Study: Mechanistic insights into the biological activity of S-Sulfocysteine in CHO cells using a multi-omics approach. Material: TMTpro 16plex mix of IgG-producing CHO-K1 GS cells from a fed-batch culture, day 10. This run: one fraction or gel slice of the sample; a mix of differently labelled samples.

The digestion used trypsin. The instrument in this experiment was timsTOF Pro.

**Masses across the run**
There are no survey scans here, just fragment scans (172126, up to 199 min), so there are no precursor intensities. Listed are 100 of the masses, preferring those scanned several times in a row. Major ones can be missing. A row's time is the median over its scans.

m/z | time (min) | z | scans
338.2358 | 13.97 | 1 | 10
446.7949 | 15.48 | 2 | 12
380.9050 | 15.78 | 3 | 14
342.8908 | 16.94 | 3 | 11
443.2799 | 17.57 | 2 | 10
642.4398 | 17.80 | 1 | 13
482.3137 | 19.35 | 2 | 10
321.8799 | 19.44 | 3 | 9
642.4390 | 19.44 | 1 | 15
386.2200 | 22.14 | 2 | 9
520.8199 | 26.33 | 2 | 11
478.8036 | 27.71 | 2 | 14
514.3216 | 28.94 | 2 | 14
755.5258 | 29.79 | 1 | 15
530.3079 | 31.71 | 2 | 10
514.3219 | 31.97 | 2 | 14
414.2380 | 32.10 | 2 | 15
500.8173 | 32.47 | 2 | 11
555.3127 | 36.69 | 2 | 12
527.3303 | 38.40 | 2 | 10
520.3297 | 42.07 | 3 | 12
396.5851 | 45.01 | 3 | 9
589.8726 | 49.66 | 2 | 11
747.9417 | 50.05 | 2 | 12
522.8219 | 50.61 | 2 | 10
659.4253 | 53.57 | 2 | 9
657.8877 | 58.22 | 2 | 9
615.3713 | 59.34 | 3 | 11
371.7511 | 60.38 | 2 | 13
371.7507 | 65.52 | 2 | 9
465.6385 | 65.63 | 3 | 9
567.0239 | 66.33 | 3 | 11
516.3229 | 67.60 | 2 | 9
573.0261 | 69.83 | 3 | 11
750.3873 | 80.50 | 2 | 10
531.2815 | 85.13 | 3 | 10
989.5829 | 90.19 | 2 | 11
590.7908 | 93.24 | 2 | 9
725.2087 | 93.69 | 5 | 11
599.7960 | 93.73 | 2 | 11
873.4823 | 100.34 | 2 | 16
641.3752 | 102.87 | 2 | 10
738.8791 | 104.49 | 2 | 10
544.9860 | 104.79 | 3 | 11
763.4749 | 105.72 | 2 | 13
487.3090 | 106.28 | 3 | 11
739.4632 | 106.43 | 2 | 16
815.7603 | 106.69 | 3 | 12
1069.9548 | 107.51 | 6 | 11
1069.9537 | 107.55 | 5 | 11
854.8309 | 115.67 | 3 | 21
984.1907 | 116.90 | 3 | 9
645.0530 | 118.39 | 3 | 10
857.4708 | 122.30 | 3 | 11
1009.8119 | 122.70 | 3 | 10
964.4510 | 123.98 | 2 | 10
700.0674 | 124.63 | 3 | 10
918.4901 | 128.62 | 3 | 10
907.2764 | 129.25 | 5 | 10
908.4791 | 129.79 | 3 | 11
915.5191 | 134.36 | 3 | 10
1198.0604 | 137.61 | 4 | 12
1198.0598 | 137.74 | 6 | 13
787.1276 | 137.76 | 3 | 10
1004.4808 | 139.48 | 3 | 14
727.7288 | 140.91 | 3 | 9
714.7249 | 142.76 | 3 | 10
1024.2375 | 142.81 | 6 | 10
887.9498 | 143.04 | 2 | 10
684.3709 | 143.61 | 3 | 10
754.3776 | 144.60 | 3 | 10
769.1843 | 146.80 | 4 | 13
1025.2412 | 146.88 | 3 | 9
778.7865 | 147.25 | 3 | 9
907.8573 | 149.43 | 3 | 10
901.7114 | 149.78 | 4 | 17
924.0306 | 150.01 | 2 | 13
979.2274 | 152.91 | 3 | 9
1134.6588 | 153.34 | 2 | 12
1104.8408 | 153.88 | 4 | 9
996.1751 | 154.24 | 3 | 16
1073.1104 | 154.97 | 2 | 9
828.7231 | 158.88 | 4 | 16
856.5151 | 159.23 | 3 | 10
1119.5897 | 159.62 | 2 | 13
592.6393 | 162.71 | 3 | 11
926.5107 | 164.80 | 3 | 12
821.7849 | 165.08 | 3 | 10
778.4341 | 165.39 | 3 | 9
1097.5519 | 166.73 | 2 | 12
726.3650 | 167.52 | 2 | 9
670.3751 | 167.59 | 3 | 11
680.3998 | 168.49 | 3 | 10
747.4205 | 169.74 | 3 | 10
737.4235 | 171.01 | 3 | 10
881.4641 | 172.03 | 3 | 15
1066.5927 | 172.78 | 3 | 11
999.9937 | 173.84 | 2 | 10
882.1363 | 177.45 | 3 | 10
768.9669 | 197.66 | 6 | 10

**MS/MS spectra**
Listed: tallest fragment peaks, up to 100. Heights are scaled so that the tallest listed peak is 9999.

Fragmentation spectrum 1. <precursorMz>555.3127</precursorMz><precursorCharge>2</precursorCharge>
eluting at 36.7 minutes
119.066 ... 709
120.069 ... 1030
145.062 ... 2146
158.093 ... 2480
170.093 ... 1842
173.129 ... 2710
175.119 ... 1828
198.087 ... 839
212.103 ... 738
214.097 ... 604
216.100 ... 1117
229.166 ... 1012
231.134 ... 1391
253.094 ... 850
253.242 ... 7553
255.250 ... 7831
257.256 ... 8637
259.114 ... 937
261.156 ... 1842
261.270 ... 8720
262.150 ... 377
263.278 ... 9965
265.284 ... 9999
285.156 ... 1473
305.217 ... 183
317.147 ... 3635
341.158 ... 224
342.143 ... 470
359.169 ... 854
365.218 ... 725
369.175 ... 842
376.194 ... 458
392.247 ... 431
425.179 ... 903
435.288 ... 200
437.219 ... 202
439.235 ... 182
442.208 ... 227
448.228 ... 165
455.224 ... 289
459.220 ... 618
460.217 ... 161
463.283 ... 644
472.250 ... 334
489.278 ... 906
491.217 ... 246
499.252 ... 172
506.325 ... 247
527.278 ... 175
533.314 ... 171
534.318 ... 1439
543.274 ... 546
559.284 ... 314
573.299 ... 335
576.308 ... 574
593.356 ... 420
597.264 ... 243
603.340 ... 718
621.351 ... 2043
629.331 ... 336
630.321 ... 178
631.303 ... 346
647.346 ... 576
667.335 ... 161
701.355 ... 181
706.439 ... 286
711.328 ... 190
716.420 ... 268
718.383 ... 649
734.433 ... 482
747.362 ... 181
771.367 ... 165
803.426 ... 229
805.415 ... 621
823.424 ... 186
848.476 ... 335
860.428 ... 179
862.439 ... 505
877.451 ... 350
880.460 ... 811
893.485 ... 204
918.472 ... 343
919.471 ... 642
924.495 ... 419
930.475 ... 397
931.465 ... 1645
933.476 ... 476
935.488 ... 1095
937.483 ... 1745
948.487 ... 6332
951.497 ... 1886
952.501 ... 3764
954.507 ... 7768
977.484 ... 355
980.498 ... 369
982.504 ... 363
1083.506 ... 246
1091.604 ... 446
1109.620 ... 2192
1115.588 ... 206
Candidate: [TMTpro]-SAASLNSR, 90%
Source protein: Serine protease 1 (PRSS1, P00760, Bos taurus), a common contaminant
Peak assignments:
- 158.09: y1-NH3
- 1109.62: precursor
- 621.35: b4
- 175.12: y1
- 534.32: b3
- 489.28: y4
- 359.17: y3-NH3
- 603.34: b4-H2O
- 718.38: y7
- 463.28: b2
- 647.35: y6
- 576.31: y5
- 734.43: b5
- 376.19: y3
- 392.25: b1
- 593.36: a4
- 262.15: y2
- 918.47: b7-NH3
- 629.33: y6-H2O
- 848.48: b6
- 472.25: y4-NH3
- 559.28: y5-NH3
- 706.44: a5
- 716.42: b5-H2O
- 506.33: a3
- 435.29: a2
- 701.36: y7-NH3
- 630.32: y6-NH3

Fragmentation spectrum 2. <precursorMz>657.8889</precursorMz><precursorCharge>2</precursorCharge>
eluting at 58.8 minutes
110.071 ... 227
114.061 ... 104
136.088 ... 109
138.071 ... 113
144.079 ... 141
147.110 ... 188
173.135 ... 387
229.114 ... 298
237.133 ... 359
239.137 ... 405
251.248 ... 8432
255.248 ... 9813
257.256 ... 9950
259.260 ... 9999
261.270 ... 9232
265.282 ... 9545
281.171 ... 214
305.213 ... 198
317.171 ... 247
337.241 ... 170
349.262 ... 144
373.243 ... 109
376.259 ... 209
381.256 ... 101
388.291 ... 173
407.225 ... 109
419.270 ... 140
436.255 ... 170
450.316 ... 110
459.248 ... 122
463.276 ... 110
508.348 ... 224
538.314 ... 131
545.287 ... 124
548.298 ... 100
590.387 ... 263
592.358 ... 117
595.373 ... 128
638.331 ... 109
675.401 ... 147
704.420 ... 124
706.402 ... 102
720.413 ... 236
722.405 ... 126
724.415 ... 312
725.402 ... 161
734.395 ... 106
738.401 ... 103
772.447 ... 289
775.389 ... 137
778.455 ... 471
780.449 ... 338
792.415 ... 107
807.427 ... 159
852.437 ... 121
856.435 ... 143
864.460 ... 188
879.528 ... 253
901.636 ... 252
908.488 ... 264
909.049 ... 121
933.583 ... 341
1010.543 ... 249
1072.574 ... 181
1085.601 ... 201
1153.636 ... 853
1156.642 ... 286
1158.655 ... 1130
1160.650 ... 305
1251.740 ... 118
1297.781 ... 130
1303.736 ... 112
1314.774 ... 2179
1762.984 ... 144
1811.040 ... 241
Candidate: [TMTpro]-MVGQSGK[TMTpro], 90%
Source protein: Protein-L-isoaspartate O-methyltransferase (H671_2g5640, A0A061IK25)
Peak assignments:
- 1314.77: precursor
- 780.45: y5
- 879.53: y6
- 720.41: b4
- 508.35: y2
- 305.21: tag ion
- 864.46: b6
- 436.26: b1
- 807.43: b5
- 595.37: y3
- 706.40: y4-NH3

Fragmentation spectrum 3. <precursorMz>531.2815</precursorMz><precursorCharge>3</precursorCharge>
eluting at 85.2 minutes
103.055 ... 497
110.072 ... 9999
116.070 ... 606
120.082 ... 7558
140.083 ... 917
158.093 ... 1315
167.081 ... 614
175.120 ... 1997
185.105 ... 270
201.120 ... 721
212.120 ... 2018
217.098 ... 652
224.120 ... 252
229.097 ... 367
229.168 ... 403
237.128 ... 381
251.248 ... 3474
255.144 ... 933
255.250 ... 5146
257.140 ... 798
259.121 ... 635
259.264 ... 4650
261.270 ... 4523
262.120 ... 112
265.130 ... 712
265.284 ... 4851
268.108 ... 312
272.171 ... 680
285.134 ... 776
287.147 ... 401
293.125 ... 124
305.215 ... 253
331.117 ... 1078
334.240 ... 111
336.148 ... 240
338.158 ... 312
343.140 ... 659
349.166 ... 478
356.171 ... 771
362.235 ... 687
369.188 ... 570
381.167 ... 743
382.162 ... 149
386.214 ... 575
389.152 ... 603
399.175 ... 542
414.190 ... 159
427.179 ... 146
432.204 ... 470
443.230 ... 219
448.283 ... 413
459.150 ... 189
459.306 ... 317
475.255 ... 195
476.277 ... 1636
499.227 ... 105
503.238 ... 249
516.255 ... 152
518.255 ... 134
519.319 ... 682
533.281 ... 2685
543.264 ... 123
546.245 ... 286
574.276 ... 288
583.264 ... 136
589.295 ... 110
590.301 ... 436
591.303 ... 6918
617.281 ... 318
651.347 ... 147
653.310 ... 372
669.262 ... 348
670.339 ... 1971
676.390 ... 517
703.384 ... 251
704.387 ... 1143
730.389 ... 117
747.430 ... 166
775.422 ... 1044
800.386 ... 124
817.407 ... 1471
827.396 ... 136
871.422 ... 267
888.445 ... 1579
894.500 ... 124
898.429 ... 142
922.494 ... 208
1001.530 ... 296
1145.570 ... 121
Candidate: [TMTpro]-GNDIAFHFNPR, 99%
Source protein: Galectin (I79_006244, G3H7B3)
Peak assignments:
- 110.07: imm H
- 120.08: imm F
- 591.30: b3
- 533.28: y4
- 175.12: y1
- 670.34: y5
- 476.28: b2
- 888.45: y7
- 817.41: y6
- 158.09: y1-NH3
- 704.39: b4
- 775.42: b5
- 255.14: y2-NH3
- 257.14: internal-FH-CO
- 285.13: internal-FH
- 356.17: internal-AFH
- 362.24: b1
- 272.17: y2
- 386.21: y3
- 369.19: y3-NH3
- 399.18: internal-HFN
- 676.39: a4
- 432.20: internal-FHF
- 448.28: a2
- 653.31: y5-NH3
- 1001.53: y8
- 574.28: b3-NH3
- 546.25: internal-FHFN
- 871.42: y7-NH3
- 305.22: tag ion
- 503.24: internal-AFHF
- 922.49: b6
- 747.43: a5
- 516.26: y4-NH3
- 800.39: y6-NH3
- 894.50: a6
- 262.12: internal-FN
- 334.24: a1

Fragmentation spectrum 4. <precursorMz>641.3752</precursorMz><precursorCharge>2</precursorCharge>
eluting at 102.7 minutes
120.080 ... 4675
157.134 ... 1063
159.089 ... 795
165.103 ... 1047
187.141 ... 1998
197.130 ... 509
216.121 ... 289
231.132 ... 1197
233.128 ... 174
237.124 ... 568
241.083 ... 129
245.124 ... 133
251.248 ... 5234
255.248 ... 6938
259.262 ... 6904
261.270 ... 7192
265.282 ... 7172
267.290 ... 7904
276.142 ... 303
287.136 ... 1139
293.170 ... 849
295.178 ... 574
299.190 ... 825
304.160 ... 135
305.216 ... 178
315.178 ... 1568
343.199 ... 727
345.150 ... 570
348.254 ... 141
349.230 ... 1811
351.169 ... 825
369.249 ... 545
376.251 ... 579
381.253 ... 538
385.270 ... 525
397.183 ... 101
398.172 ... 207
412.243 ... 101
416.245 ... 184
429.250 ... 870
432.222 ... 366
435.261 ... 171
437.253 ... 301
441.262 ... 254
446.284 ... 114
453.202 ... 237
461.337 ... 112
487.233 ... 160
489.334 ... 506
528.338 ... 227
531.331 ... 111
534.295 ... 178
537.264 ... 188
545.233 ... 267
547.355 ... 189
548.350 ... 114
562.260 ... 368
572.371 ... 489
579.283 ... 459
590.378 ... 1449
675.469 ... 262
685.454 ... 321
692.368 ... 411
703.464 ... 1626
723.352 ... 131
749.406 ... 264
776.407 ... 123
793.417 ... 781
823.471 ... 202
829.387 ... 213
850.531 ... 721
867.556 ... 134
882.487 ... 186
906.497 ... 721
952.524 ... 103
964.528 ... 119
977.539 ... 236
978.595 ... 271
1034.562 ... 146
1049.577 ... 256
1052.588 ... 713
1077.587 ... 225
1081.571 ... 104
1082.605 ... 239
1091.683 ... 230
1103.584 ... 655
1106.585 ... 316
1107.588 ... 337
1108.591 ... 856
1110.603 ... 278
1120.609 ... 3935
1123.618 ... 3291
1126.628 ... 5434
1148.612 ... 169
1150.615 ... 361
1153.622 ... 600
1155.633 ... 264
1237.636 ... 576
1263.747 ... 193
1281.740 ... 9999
Candidate: [TMTpro]-AITIFQER, 90%
Source protein: Glyceraldehyde-3-phosphate dehydrogenase (GAPDH, P17244)
Peak assignments:
- 1281.74: precursor
- 120.08: imm F
- 703.46: b4
- 590.38: b3
- 287.14: y2-NH3
- 793.42: y6
- 850.53: b5
- 906.50: y7
- 376.25: b1
- 489.33: b2
- 572.37: b3-H2O
- 579.28: y4
- 692.37: y5
- 562.26: y4-NH3
- 432.22: y3
- 685.45: b4-H2O
- 978.60: b6
- 675.47: a4
- 348.25: a1
- 304.16: y2
- 461.34: a2

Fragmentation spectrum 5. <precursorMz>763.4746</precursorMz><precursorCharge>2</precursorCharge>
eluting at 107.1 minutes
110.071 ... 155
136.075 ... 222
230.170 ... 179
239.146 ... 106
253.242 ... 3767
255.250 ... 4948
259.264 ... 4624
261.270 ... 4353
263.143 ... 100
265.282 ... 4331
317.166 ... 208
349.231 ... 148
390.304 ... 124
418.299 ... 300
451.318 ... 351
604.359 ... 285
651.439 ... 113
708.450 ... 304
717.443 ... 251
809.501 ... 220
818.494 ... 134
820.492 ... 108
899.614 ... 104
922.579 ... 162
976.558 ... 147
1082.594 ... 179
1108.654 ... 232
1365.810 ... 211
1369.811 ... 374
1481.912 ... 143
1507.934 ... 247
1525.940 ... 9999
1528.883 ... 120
Candidate: [TMTpro]-LGELTGTVK[TMTpro], 90%
Source protein: Mitochondrial import inner membrane translocase subunit TIM44 (H671_4g12113, A0A061I837)
Peak assignments:
- 1525.94: precursor
- 451.32: y1
- 708.45: y4
- 418.30: b1
- 604.36: b3
- 717.44: b4
- 1108.65: y8
- 809.50: y5
- 922.58: y6
- 976.56: b7
- 818.49: b5
- 390.30: a1
- 651.44: y3

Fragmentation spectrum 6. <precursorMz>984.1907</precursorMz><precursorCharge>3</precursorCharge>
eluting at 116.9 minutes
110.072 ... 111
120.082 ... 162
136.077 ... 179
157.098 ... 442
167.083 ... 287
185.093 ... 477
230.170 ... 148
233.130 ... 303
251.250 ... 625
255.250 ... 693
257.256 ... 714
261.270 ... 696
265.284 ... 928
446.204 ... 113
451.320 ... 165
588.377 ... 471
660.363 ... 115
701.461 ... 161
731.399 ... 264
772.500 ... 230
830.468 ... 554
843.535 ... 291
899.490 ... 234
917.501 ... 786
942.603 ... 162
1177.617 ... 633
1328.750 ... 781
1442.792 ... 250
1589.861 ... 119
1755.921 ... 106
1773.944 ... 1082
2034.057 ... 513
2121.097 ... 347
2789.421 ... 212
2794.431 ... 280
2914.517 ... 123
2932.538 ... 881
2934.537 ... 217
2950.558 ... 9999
Candidate: [TMTpro]-GGPGSAVSPYPSFNPSSDVAALHK[TMTpro], 99%
Source protein: Annexin (Anxa1, G3I5L3)
Peak assignments:
- 2950.56: precursor
- 1773.94: y14
- 917.50: b8
- 1328.75: y10
- 1177.62: b10
- 830.47: b7
- 2034.06: y16
- 588.38: y2
- 2121.10: y17
- 843.54: y5
- 731.40: b6
- 1442.79: y11
- 899.49: b8-H2O
- 772.50: y4
- 136.08: imm Y
- 451.32: y1
- 120.08: imm F
- 942.60: y6
- 701.46: y3
- 1589.86: y12
- 660.36: b5
- 446.20: internal-PSFN
- 110.07: imm H
- 1755.92: y14-H2O

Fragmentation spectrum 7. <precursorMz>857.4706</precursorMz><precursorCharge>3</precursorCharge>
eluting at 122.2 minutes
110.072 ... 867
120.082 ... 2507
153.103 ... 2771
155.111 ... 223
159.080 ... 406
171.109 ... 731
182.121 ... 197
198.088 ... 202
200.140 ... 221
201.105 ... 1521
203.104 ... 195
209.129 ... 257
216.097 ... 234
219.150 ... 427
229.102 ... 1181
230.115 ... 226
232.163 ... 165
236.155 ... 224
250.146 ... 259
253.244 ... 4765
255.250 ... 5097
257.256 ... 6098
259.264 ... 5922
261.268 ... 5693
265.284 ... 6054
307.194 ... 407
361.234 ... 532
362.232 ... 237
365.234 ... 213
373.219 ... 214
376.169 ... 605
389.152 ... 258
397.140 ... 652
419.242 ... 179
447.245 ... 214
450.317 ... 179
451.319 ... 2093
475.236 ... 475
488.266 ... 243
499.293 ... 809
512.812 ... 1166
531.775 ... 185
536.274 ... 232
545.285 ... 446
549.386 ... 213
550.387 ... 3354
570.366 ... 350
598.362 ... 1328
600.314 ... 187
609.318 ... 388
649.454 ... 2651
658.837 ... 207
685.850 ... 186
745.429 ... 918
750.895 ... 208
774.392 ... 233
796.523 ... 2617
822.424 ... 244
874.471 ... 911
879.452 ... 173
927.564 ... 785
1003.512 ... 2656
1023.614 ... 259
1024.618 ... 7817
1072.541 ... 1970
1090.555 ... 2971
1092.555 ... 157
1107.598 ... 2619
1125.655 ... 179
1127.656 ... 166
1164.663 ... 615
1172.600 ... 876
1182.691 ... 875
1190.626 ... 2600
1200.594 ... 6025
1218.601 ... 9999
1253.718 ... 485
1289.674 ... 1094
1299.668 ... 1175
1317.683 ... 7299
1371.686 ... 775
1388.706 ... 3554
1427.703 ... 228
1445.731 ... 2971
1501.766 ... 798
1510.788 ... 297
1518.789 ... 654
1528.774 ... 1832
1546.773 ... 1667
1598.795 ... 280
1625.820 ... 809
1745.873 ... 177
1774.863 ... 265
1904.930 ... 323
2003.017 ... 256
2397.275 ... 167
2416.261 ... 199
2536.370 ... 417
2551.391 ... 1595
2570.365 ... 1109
Candidate: [TMTpro]-GHVFEESQVAGTPMFVVK[TMTpro], 99%
Source protein: Elongation factor 2 (EEF2, P09445)
Peak assignments:
- 1218.60: b8
- 1024.62: y6
- 1317.68: b9
- 1200.59: b8-H2O
- 1388.71: b10
- 550.39: y2
- 1090.56: b7
- 1445.73: b11
- 1003.51: b6
- 649.45: y3
- 796.52: y4
- 120.08: imm F
- 451.32: y1
- 1072.54: b7-H2O
- 1528.77: b12-H2O
- 1546.77: b12
- 201.11: internal-PM-CO
- 598.36: b3
- 229.10: internal-PM
- 1299.67: b9-H2O
- 512.81: y6^2
- 1289.67: a9
- 745.43: b4
- 874.47: b5
- 1182.69: y8
- 110.07: imm H
- 499.29: b2
- 1625.82: b13-H2O
- 927.56: y5
- 1371.69: b10-NH3
- 1518.79: a12
- 1164.66: y8-H2O
- 376.17: internal-PMF
- 1253.72: y9
- 475.24: internal-PMFV
- 570.37: a3
- 1904.93: b15-NH3
- 1774.86: b14
- 2003.02: b16-H2O
- 822.42: b13^2
- 362.23: b1
- 216.10: internal-SQ
- 1427.70: b11-H2O
- 230.12: internal-AGT
- 373.22: b4^2
- 198.09: internal-SQ-H2O
- 685.85: b10-H2O^2
- 1125.66: y7

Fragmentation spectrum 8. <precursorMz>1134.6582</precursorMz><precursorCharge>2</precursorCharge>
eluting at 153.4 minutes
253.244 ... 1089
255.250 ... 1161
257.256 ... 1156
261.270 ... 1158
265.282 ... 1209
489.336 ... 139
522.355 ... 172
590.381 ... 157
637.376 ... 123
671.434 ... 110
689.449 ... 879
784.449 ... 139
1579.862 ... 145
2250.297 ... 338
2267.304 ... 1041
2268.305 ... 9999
Candidate: [TMTpro]-ALTVPELTQQVFDAK[TMTpro], 90%
Source protein: Tubulin beta-5 chain (TUBB5, P69893)
Peak assignments:
- 2268.31: precursor
- 689.45: b4
- 522.36: y2
- 590.38: b3
- 1579.86: y11
- 489.34: b2
- 784.45: y4
- 637.38: y3
- 671.43: b4-H2O

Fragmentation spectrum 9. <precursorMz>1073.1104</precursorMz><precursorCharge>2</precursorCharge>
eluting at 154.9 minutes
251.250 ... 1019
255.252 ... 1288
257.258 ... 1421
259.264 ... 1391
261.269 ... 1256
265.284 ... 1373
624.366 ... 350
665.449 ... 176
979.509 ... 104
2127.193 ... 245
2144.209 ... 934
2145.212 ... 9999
Candidate: [TMTpro]-TFAPEEISAMVLTK[TMTpro], 60%
Source protein: Endoplasmic reticulum chaperone BiP (HSPA5, G3I8R9), if the peptide is right
Peak assignments:
- 2145.21: precursor
- 624.37: b3
- 665.45: y3
- 979.51: b6

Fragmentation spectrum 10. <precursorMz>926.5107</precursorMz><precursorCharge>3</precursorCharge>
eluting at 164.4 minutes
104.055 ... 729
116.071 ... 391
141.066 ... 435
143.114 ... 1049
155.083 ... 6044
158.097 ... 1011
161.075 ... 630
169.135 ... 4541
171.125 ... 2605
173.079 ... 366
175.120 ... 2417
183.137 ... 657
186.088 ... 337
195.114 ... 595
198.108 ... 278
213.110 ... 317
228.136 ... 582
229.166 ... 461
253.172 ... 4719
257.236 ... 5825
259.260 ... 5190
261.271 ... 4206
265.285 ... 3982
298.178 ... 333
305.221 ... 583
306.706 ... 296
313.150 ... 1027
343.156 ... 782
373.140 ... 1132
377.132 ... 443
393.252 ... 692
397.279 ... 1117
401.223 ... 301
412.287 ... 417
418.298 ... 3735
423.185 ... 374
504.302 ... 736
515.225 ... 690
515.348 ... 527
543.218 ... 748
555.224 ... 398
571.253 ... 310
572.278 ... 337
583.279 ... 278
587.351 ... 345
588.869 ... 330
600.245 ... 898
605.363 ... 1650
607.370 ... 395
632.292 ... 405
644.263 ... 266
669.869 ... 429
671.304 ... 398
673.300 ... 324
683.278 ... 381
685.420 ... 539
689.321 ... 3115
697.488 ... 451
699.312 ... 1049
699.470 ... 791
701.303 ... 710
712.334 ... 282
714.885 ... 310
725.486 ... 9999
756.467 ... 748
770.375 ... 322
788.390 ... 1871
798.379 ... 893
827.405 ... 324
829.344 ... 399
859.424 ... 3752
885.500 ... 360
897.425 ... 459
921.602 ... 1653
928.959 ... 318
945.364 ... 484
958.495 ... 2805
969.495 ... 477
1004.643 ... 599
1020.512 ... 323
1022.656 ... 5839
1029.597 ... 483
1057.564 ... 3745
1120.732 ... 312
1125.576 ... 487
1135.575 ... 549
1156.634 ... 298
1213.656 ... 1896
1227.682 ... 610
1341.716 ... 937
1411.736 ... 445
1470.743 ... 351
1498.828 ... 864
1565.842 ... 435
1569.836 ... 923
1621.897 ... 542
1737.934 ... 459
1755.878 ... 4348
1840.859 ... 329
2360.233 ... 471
Candidate: [TMTpro]-LPPLPVTPGMEGAGVVVAVGEGVGDR, 99%
Source protein: Synaptic vesicle membrane protein VAT-1 homolog (A0A8C2LCW7)
Peak assignments:
- 725.49: b4
- 155.08: internal-PG
- 1022.66: b7
- 1755.88: y19
- 859.42: y9
- 1057.56: y11
- 418.30: b1
- 689.32: y7
- 958.50: y10
- 175.12: y1
- 1213.66: y13
- 788.39: y8
- 921.60: b6
- 605.36: internal-PPLPVT
- 1341.72: y15
- 104.06: imm M
- 1004.64: b7-H2O
- 195.11: internal-PP
- 228.14: internal-AGV
- 1621.90: b14
- 515.35: b2
- 969.50: y21-H2O^2
- 2360.23: y25
- 697.49: a4
- 632.29: y6
- 671.30: y7-H2O
- 1470.74: y16
- 186.09: internal-GAG
- 298.18: internal-PVT
- 770.38: y8-H2O
- 928.96: y20^2
- 1156.63: y12
Likely also present: [TMTpro]-LAPITNDPTEAAAVGAVEASFK[TMTpro], 3+, precursor 927.51. Ions: y3 685.42, b4 699.47, y5 885.50, b9 1227.68, b13 1569.84

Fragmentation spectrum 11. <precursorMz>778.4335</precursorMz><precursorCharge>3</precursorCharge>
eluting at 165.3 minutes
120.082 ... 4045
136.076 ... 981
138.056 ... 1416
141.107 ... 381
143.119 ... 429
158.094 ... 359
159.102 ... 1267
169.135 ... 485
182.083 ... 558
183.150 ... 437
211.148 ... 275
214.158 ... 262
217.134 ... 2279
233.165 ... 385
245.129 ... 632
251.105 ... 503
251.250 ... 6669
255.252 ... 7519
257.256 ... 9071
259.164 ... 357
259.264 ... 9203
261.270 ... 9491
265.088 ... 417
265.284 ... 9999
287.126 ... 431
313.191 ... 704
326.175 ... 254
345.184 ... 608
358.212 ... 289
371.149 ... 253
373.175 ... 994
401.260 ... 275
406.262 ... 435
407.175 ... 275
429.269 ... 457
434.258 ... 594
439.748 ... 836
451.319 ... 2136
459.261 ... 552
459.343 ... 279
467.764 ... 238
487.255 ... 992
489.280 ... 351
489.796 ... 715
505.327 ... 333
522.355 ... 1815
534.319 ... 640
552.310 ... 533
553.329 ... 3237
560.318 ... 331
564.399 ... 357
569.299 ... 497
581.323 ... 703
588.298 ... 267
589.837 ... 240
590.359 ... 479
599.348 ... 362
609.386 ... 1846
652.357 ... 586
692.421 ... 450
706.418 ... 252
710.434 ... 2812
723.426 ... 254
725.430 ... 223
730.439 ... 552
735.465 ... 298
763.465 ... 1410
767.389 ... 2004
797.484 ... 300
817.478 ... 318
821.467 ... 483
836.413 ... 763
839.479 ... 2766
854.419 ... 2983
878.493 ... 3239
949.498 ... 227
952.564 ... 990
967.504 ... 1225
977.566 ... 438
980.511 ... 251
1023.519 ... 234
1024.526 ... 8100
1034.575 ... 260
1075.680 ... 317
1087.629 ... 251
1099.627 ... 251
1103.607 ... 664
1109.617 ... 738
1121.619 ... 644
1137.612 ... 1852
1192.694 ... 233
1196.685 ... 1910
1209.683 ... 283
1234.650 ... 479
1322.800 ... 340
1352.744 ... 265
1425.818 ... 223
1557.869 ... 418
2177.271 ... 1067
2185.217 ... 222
Candidate: [TMTpro]-EFADSLGIPFLETSAK[TMTpro], 99%
Source protein: small monomeric GTPase (Rab1a, A0A3L7IMK5)
Peak assignments:
- 1024.53: b7
- 120.08: imm F
- 553.33: a2
- 854.42: b5
- 710.43: y4
- 839.48: y5
- 451.32: y1
- 767.39: b4
- 1196.69: y8
- 1137.61: b8
- 609.39: y3
- 522.36: y2
- 967.50: b6
- 487.26: internal-PFLE
- 952.56: y6
- 836.41: b5-H2O
- 1109.62: a8
- 581.32: b2
- 434.26: b1
- 652.36: b3
- 821.47: y5-H2O
- 1234.65: b9
- 692.42: y4-H2O
- 406.26: a1
- 505.33: y2-NH3
- 358.21: internal-IPF
- 588.30: internal-PFLET
- 1099.63: y7
- 589.84: y8-H2O^2
- 949.50: b6-H2O

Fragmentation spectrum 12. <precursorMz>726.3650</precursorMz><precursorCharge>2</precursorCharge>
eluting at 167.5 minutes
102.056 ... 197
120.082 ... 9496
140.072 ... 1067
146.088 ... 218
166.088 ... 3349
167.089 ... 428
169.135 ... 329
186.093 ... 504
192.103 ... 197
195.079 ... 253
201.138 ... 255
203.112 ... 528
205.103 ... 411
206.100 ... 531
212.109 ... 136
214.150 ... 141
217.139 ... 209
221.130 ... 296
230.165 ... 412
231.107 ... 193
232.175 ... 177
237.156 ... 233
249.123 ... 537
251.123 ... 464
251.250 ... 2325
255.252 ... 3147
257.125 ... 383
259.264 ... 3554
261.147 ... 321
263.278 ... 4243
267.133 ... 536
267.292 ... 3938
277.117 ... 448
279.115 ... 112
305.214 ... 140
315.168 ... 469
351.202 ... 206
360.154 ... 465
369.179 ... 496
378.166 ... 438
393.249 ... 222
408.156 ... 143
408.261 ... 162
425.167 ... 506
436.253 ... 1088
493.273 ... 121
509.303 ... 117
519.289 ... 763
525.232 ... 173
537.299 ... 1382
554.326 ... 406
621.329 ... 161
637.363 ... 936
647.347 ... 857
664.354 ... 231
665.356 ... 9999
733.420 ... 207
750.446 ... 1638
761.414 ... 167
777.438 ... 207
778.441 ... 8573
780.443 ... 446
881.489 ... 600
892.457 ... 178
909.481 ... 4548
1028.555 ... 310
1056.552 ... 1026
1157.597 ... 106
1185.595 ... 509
Candidate: [TMTpro]-MTQIMFETF, 99%
Source protein: Actin, cytoplasmic 1 (ACTB, P48975)
Peak assignments:
- 665.36: b3
- 120.08: imm F
- 778.44: b4
- 909.48: b5
- 166.09: y1
- 750.45: a4
- 537.30: b2
- 436.25: b1
- 1056.55: b6
- 637.36: a3
- 647.35: b3-H2O
- 519.29: b2-H2O
- 881.49: a5
- 249.12: y2-H2O
- 267.13: y2
- 1185.60: b7
- 277.12: internal-FE
- 378.17: y3-H2O
- 1028.56: a6
- 102.06: imm E
- 892.46: b5-NH3
- 525.23: y4-H2O
- 761.41: b4-NH3
- 408.26: a1
- 408.16: internal-MFE
- 305.21: tag ion
- 509.30: a2
- 279.12: internal-MF
- 1157.60: a7

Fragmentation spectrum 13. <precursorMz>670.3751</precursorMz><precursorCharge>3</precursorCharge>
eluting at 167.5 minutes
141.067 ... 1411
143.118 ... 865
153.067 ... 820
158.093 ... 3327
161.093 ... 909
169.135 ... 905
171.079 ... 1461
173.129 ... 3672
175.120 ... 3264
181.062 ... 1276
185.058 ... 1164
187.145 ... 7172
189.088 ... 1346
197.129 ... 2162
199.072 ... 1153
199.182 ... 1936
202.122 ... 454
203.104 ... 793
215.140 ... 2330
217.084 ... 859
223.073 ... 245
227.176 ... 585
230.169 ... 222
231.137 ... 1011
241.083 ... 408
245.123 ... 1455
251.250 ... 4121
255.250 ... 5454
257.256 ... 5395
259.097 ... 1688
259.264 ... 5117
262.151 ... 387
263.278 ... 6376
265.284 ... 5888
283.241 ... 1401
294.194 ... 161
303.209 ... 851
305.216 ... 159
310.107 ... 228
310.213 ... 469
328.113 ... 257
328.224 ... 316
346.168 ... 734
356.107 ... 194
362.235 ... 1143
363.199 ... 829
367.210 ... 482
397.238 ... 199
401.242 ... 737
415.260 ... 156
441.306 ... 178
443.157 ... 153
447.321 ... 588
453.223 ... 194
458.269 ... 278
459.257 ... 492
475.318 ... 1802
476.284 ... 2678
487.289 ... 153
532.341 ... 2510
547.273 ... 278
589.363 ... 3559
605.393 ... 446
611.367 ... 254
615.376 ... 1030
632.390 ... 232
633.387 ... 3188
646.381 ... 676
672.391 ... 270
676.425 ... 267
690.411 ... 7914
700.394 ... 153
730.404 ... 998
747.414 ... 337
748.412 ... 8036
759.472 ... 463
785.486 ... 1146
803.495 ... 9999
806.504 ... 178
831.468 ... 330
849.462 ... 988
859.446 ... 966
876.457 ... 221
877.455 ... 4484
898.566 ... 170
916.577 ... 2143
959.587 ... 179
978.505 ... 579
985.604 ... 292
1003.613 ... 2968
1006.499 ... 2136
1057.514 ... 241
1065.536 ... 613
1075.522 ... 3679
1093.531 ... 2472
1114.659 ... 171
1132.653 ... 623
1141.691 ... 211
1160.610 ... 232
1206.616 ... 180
Candidate: [TMTpro]-GLGTDEESILTLLTSR, 99%
Source protein: Annexin (H671_1g1311, A0A061IML2)
Peak assignments:
- 803.50: y7
- 748.41: b5
- 690.41: y6
- 187.15: internal-LT-CO
- 877.46: b6
- 1075.52: b8-H2O
- 589.36: y5
- 158.09: y1-NH3
- 175.12: y1
- 633.39: b4
- 1003.61: y9
- 476.28: y4
- 532.34: b3
- 1093.53: b8
- 215.14: internal-LT
- 197.13: internal-LT-H2O
- 916.58: y8
- 1006.50: b7
- 199.18: internal-IL-CO
- 475.32: b2
- 245.12: y2-NH3
- 189.09: internal-TS
- 785.49: y7-H2O
- 362.24: b1
- 615.38: b4-H2O
- 730.40: b5-H2O
- 849.46: a6
- 859.45: b6-H2O
- 161.09: internal-TS-CO
- 363.20: y3
- 346.17: y3-NH3
- 1132.65: y10
- 1065.54: a8
- 447.32: a2
- 227.18: internal-IL
- 978.51: a7
- 459.26: y4-NH3
- 310.21: internal-ILT-H2O
- 605.39: a4
- 262.15: y2
- 328.22: internal-ILT
- 985.60: y9-H2O
- 458.27: y4-H2O
- 1206.62: b9
- 441.31: internal-ILTL
- 898.57: y8-H2O
- 305.22: tag ion

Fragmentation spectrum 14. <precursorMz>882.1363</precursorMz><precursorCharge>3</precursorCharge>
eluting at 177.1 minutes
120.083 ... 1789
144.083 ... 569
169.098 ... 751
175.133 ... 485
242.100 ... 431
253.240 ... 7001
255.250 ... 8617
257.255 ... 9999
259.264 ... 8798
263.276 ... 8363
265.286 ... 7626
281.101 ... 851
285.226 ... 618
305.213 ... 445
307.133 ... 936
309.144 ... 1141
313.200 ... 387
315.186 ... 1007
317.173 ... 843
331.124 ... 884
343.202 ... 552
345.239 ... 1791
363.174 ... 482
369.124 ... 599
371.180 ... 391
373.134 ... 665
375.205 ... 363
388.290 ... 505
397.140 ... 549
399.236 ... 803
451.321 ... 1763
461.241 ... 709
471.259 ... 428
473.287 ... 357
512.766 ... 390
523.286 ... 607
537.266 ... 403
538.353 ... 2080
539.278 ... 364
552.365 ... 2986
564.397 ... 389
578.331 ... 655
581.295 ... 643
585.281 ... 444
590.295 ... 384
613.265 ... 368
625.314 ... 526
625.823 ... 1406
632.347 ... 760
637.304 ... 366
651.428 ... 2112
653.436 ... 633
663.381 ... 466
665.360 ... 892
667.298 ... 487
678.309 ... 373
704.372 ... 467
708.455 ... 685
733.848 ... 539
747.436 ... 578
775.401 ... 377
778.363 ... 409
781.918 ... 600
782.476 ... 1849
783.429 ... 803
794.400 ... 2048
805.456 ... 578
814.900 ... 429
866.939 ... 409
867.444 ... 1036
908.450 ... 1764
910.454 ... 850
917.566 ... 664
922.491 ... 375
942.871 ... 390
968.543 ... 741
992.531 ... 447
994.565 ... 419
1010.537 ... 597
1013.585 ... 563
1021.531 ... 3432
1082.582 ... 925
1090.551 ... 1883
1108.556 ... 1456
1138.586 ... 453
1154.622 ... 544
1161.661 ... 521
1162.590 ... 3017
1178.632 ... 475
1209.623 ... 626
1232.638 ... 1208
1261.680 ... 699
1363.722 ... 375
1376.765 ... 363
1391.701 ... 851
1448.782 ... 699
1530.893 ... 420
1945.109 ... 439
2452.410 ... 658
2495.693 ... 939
Candidate: [TMTpro]-C[Carbamidomethyl]LSENISAAIQANGEMVTK[TMTpro], 99%
Source protein: Exportin-1 (H671_1g3232, A0A061II77)
Peak assignments:
- 1021.53: b6
- 1162.59: b8-NH3
- 552.37: y2
- 651.43: y3
- 794.40: b4
- 1090.55: b7-H2O
- 782.48: y4
- 908.45: b5
- 451.32: y1
- 1108.56: b7
- 1232.64: b9-H2O
- 1082.58: y7
- 665.36: b3
- 331.12: internal-SEN
- 632.35: y9-H2O^2
- 968.54: y6
- 1448.78: y11-NH3
- 578.33: b2
- 305.21: tag ion
- 1363.72: b10
- 1376.77: y10-H2O

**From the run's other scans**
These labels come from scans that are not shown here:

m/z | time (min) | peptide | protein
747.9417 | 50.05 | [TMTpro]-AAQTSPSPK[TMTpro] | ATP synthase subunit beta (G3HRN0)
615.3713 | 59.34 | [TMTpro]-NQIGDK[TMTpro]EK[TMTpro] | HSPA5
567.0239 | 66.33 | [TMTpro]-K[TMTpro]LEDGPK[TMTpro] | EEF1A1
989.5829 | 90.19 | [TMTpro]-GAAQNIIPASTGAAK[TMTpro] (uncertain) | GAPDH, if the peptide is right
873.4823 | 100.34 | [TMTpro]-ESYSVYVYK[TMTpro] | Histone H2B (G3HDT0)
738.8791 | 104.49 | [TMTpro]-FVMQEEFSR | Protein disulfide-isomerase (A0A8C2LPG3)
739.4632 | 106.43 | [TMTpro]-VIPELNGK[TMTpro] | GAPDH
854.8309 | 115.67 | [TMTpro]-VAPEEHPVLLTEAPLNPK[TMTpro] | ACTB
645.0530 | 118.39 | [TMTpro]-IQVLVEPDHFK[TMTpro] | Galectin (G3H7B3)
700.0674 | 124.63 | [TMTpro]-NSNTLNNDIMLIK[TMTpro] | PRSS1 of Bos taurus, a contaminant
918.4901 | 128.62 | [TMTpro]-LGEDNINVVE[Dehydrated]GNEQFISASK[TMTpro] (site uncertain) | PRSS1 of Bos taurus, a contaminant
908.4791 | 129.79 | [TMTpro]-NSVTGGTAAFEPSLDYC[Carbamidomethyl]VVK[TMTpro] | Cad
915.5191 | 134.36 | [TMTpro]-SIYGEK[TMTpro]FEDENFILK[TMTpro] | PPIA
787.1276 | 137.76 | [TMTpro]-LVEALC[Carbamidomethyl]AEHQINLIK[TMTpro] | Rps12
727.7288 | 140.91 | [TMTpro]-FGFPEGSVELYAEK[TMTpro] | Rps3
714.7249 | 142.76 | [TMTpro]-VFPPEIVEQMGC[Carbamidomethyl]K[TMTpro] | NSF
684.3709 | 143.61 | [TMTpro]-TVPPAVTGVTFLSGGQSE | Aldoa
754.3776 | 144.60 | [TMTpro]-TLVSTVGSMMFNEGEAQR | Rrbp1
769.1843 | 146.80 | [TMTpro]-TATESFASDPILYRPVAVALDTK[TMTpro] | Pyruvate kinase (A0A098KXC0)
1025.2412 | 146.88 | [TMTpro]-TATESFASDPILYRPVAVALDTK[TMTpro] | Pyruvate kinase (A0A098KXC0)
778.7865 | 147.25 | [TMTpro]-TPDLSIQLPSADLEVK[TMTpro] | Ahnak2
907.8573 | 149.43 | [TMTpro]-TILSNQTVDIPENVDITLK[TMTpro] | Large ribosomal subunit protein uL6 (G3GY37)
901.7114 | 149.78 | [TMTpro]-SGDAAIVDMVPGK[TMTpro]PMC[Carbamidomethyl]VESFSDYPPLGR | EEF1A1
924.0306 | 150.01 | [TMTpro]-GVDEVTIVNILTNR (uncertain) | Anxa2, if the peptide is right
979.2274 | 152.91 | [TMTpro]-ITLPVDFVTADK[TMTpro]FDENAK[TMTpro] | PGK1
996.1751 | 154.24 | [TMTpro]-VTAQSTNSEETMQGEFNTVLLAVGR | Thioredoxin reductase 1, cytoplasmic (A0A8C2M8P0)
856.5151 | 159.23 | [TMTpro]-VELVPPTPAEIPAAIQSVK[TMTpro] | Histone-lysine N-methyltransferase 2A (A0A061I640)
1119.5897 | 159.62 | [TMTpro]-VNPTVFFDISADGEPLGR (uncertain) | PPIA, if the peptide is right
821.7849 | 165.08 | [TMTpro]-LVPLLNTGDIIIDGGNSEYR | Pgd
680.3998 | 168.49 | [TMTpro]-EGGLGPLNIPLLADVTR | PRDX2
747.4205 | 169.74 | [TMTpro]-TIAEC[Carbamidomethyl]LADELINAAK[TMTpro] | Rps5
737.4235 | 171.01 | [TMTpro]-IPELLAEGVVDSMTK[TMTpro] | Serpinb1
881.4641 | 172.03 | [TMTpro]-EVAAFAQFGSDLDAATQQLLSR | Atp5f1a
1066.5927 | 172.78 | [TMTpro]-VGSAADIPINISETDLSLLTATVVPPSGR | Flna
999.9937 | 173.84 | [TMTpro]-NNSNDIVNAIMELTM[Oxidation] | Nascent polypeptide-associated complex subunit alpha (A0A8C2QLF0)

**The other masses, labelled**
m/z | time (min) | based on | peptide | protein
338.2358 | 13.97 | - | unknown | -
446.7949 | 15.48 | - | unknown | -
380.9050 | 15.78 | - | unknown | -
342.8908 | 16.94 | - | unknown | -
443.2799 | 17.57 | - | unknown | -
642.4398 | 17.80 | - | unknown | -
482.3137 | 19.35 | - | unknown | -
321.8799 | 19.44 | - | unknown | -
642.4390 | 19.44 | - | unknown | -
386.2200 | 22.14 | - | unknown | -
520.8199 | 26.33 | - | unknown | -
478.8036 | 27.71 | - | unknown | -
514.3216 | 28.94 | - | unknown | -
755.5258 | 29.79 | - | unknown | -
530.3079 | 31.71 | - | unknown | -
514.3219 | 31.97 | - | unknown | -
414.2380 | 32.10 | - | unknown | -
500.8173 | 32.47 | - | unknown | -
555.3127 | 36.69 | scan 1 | [TMTpro]-SAASLNSR | PRSS1 of Bos taurus, a contaminant
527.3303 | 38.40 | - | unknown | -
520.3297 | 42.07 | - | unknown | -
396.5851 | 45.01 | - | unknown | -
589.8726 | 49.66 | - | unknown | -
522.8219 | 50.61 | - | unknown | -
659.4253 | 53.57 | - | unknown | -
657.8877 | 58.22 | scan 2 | [TMTpro]-MVGQSGK[TMTpro] | Protein-L-isoaspartate O-methyltransferase (A0A061IK25)
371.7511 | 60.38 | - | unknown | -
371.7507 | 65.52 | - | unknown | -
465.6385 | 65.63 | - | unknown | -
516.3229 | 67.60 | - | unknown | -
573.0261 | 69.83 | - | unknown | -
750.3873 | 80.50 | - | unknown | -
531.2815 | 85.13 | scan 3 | [TMTpro]-GNDIAFHFNPR | Galectin (G3H7B3)
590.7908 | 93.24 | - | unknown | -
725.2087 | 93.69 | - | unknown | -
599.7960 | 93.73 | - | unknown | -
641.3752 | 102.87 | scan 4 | [TMTpro]-AITIFQER | GAPDH
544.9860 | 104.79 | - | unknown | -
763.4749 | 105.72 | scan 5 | [TMTpro]-LGELTGTVK[TMTpro] | Mitochondrial import inner membrane translocase subunit TIM44 (A0A061I837)
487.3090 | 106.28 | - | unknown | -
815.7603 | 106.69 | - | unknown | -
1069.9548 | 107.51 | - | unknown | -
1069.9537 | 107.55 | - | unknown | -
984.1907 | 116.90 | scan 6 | [TMTpro]-GGPGSAVSPYPSFNPSSDVAALHK[TMTpro] | Anxa1
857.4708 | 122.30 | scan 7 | [TMTpro]-GHVFEESQVAGTPMFVVK[TMTpro] | EEF2
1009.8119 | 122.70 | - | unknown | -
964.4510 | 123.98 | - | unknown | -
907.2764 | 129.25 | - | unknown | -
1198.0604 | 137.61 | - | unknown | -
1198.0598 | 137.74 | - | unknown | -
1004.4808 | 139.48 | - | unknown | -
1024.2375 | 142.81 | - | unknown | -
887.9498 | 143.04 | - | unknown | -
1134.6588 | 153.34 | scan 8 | [TMTpro]-ALTVPELTQQVFDAK[TMTpro] | TUBB5
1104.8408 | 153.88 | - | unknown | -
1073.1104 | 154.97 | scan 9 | [TMTpro]-TFAPEEISAMVLTK[TMTpro] (uncertain) | HSPA5, if the peptide is right
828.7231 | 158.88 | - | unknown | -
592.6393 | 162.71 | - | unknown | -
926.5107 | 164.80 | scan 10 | [TMTpro]-LPPLPVTPGMEGAGVVVAVGEGVGDR | Synaptic vesicle membrane protein VAT-1 homolog (A0A8C2LCW7)
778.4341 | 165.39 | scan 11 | [TMTpro]-EFADSLGIPFLETSAK[TMTpro] | Rab1a
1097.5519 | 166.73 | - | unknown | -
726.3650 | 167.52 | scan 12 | [TMTpro]-MTQIMFETF | ACTB
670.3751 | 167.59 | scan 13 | [TMTpro]-GLGTDEESILTLLTSR | Annexin (A0A061IML2)
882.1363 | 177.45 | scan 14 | [TMTpro]-C[Carbamidomethyl]LSENISAAIQANGEMVTK[TMTpro] | Exportin-1 (A0A061II77)
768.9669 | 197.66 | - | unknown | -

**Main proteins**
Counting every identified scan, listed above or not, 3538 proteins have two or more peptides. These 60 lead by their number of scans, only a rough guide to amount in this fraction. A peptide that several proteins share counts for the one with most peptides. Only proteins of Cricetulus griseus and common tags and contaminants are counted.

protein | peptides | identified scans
Pyruvate kinase (H671_4g13041, A0A098KXC0) | 61 | 520
Serine protease 1 (PRSS1, P00760, Bos taurus), a common contaminant | 29 | 512
Actin, cytoplasmic 1 (ACTB, P48975) | 75 | 496
Endoplasmic reticulum chaperone BiP (HSPA5, G3I8R9) | 61 | 493
Glyceraldehyde-3-phosphate dehydrogenase (GAPDH, P17244) | 89 | 492
Elongation factor 1-alpha 1 (EEF1A1, P62629) | 70 | 417
Neuroblast differentiation-associated protein AHNAK isoform X20 (Ahnak, A0A9J7GVT0) | 153 | 337
Plectin (LOC113834516, A0A8C2MMS6) | 144 | 311
Endoplasmin (Hsp90b1, G3HQM6) | 49 | 293
Elongation factor 2 (EEF2, P09445) | 77 | 266
Tubulin alpha-1A chain (TUBA1A, P68362) (or a close relative) | 74 | 266
Annexin (Anxa1, G3I5L3) | 44 | 244
phosphopyruvate hydratase (LOC113830659, A0A9J7JD91) | 37 | 244
Tubulin beta-5 chain (TUBB5, P69893) | 58 | 243
Heat shock cognate 71 kDa protein (HSPA8, P19378) | 51 | 232
Hypoxia up-regulated protein 1 (HYOU1, Q60432) | 42 | 203
Peptidyl-prolyl cis-trans isomerase A (PPIA, P14851) | 32 | 197
Protein disulfide-isomerase A6 (Pdia6, A0A8C2MCQ6) | 37 | 196
Cytoplasmic dynein 1 heavy chain 1 (Dync1h1, A0A8C2QIZ6) | 107 | 187
Phosphoglycerate kinase 1 (PGK1, P50310) | 38 | 183
Fatty acid synthase (Fasn, G3GXD7) | 89 | 175
Fructose-bisphosphate aldolase (Aldoa, A0A061IB69) | 34 | 175
Myosin-9 (Myh9, A0A3L7I2J9) | 71 | 173
Filamin, alpha (Flna, A0A8C2LZW1) | 66 | 166
T-complex protein 1 subunit beta (Cct2, G3HZ42) | 25 | 162
Filamin, beta (Flnb, G3HFM4) | 77 | 157
Vimentin (VIM, P48670) | 36 | 152
Ribosome-binding protein 1 (Rrbp1, A0A9J7G634) | 71 | 151
Histone H4 (I79_012827, G3HPV6) | 44 | 150
Annexin (Anxa2, A0A8C2QG32) | 35 | 149
ATP synthase subunit alpha (Atp5f1a, A0A061ICE4) | 44 | 148
Glutathione S-transferase Mu 4 (H671_1g2857, A0A061IJC4) | 51 | 142
Protein AHNAK2 isoform X2 (Ahnak2, A0A9J7FZR3) | 43 | 140
Protein disulfide-isomerase (A0A8C2LPG3) | 39 | 139
60 kDa heat shock protein, mitochondrial (HSPD1, P18687) | 48 | 138
Stress-70 protein, mitochondrial (HSPA9, O35501) | 23 | 133
T-complex protein 1 subunit delta (Cct4, A0A8C2MDL6) | 39 | 132
Talin 1 (Tln1, A0A8C2QN44) | 65 | 128
ATP synthase subunit beta (I79_013474, G3HRN0) | 39 | 128
Clathrin heavy chain 1 (H671_7g18204, A0A061I1I7) | 69 | 126
Serpin H1 (I79_021710, G3IDD4) | 50 | 126
Protein disulfide-isomerase (P4HB, Q8R4U2) | 42 | 125
Translational activator GCN1-like protein (H671_4g13390, A0A061I4X0) | 60 | 118
Transketolase (Tkt, G3GUU5) | 48 | 118
Multifunctional protein CAD (Cad, A0A9J7GDP4) | 62 | 117
T-complex protein 1 subunit epsilon (Cct5, G3H7K5) | 37 | 117
T-complex protein 1 subunit theta (Cct8, A0A8C2QC84) | 35 | 114
WD repeat-containing protein 1 (Wdr1, A0A9J7EYX9) | 27 | 114
Ubiquitin-like modifier-activating enzyme 1 (Uba1, G3IBG3) | 44 | 113
T-complex protein 1 subunit gamma (Cct3, G3HG83) | 38 | 111
Small ribosomal subunit protein RACK1 (Rack1, A0A8C2MBB0) | 28 | 110
RNA helicase (LOC100769812, A0A8C2LSK1) | 37 | 108
Bifunctional glutamate/proline--tRNA ligase (EPRS1, Q7SIA2) | 51 | 107
Actinin, alpha 1 (Actn1, A0A8C2M8H1) | 41 | 107
Cofilin 1, non-muscle (Cfl1, G3IDM2) | 23 | 106
Moesin (Msn, A0A8C2N5H4) | 26 | 104
Heat shock protein HSP 90-alpha (HSP90AA1, P46633) | 44 | 102
Peroxiredoxin-1 (PRDX1, Q9JKY1) | 28 | 102
T-complex protein 1 subunit alpha (TCP1, P18279) | 39 | 101
Intercellular adhesion molecule 1 (ICAM1, Q9ERF7) | 12 | 101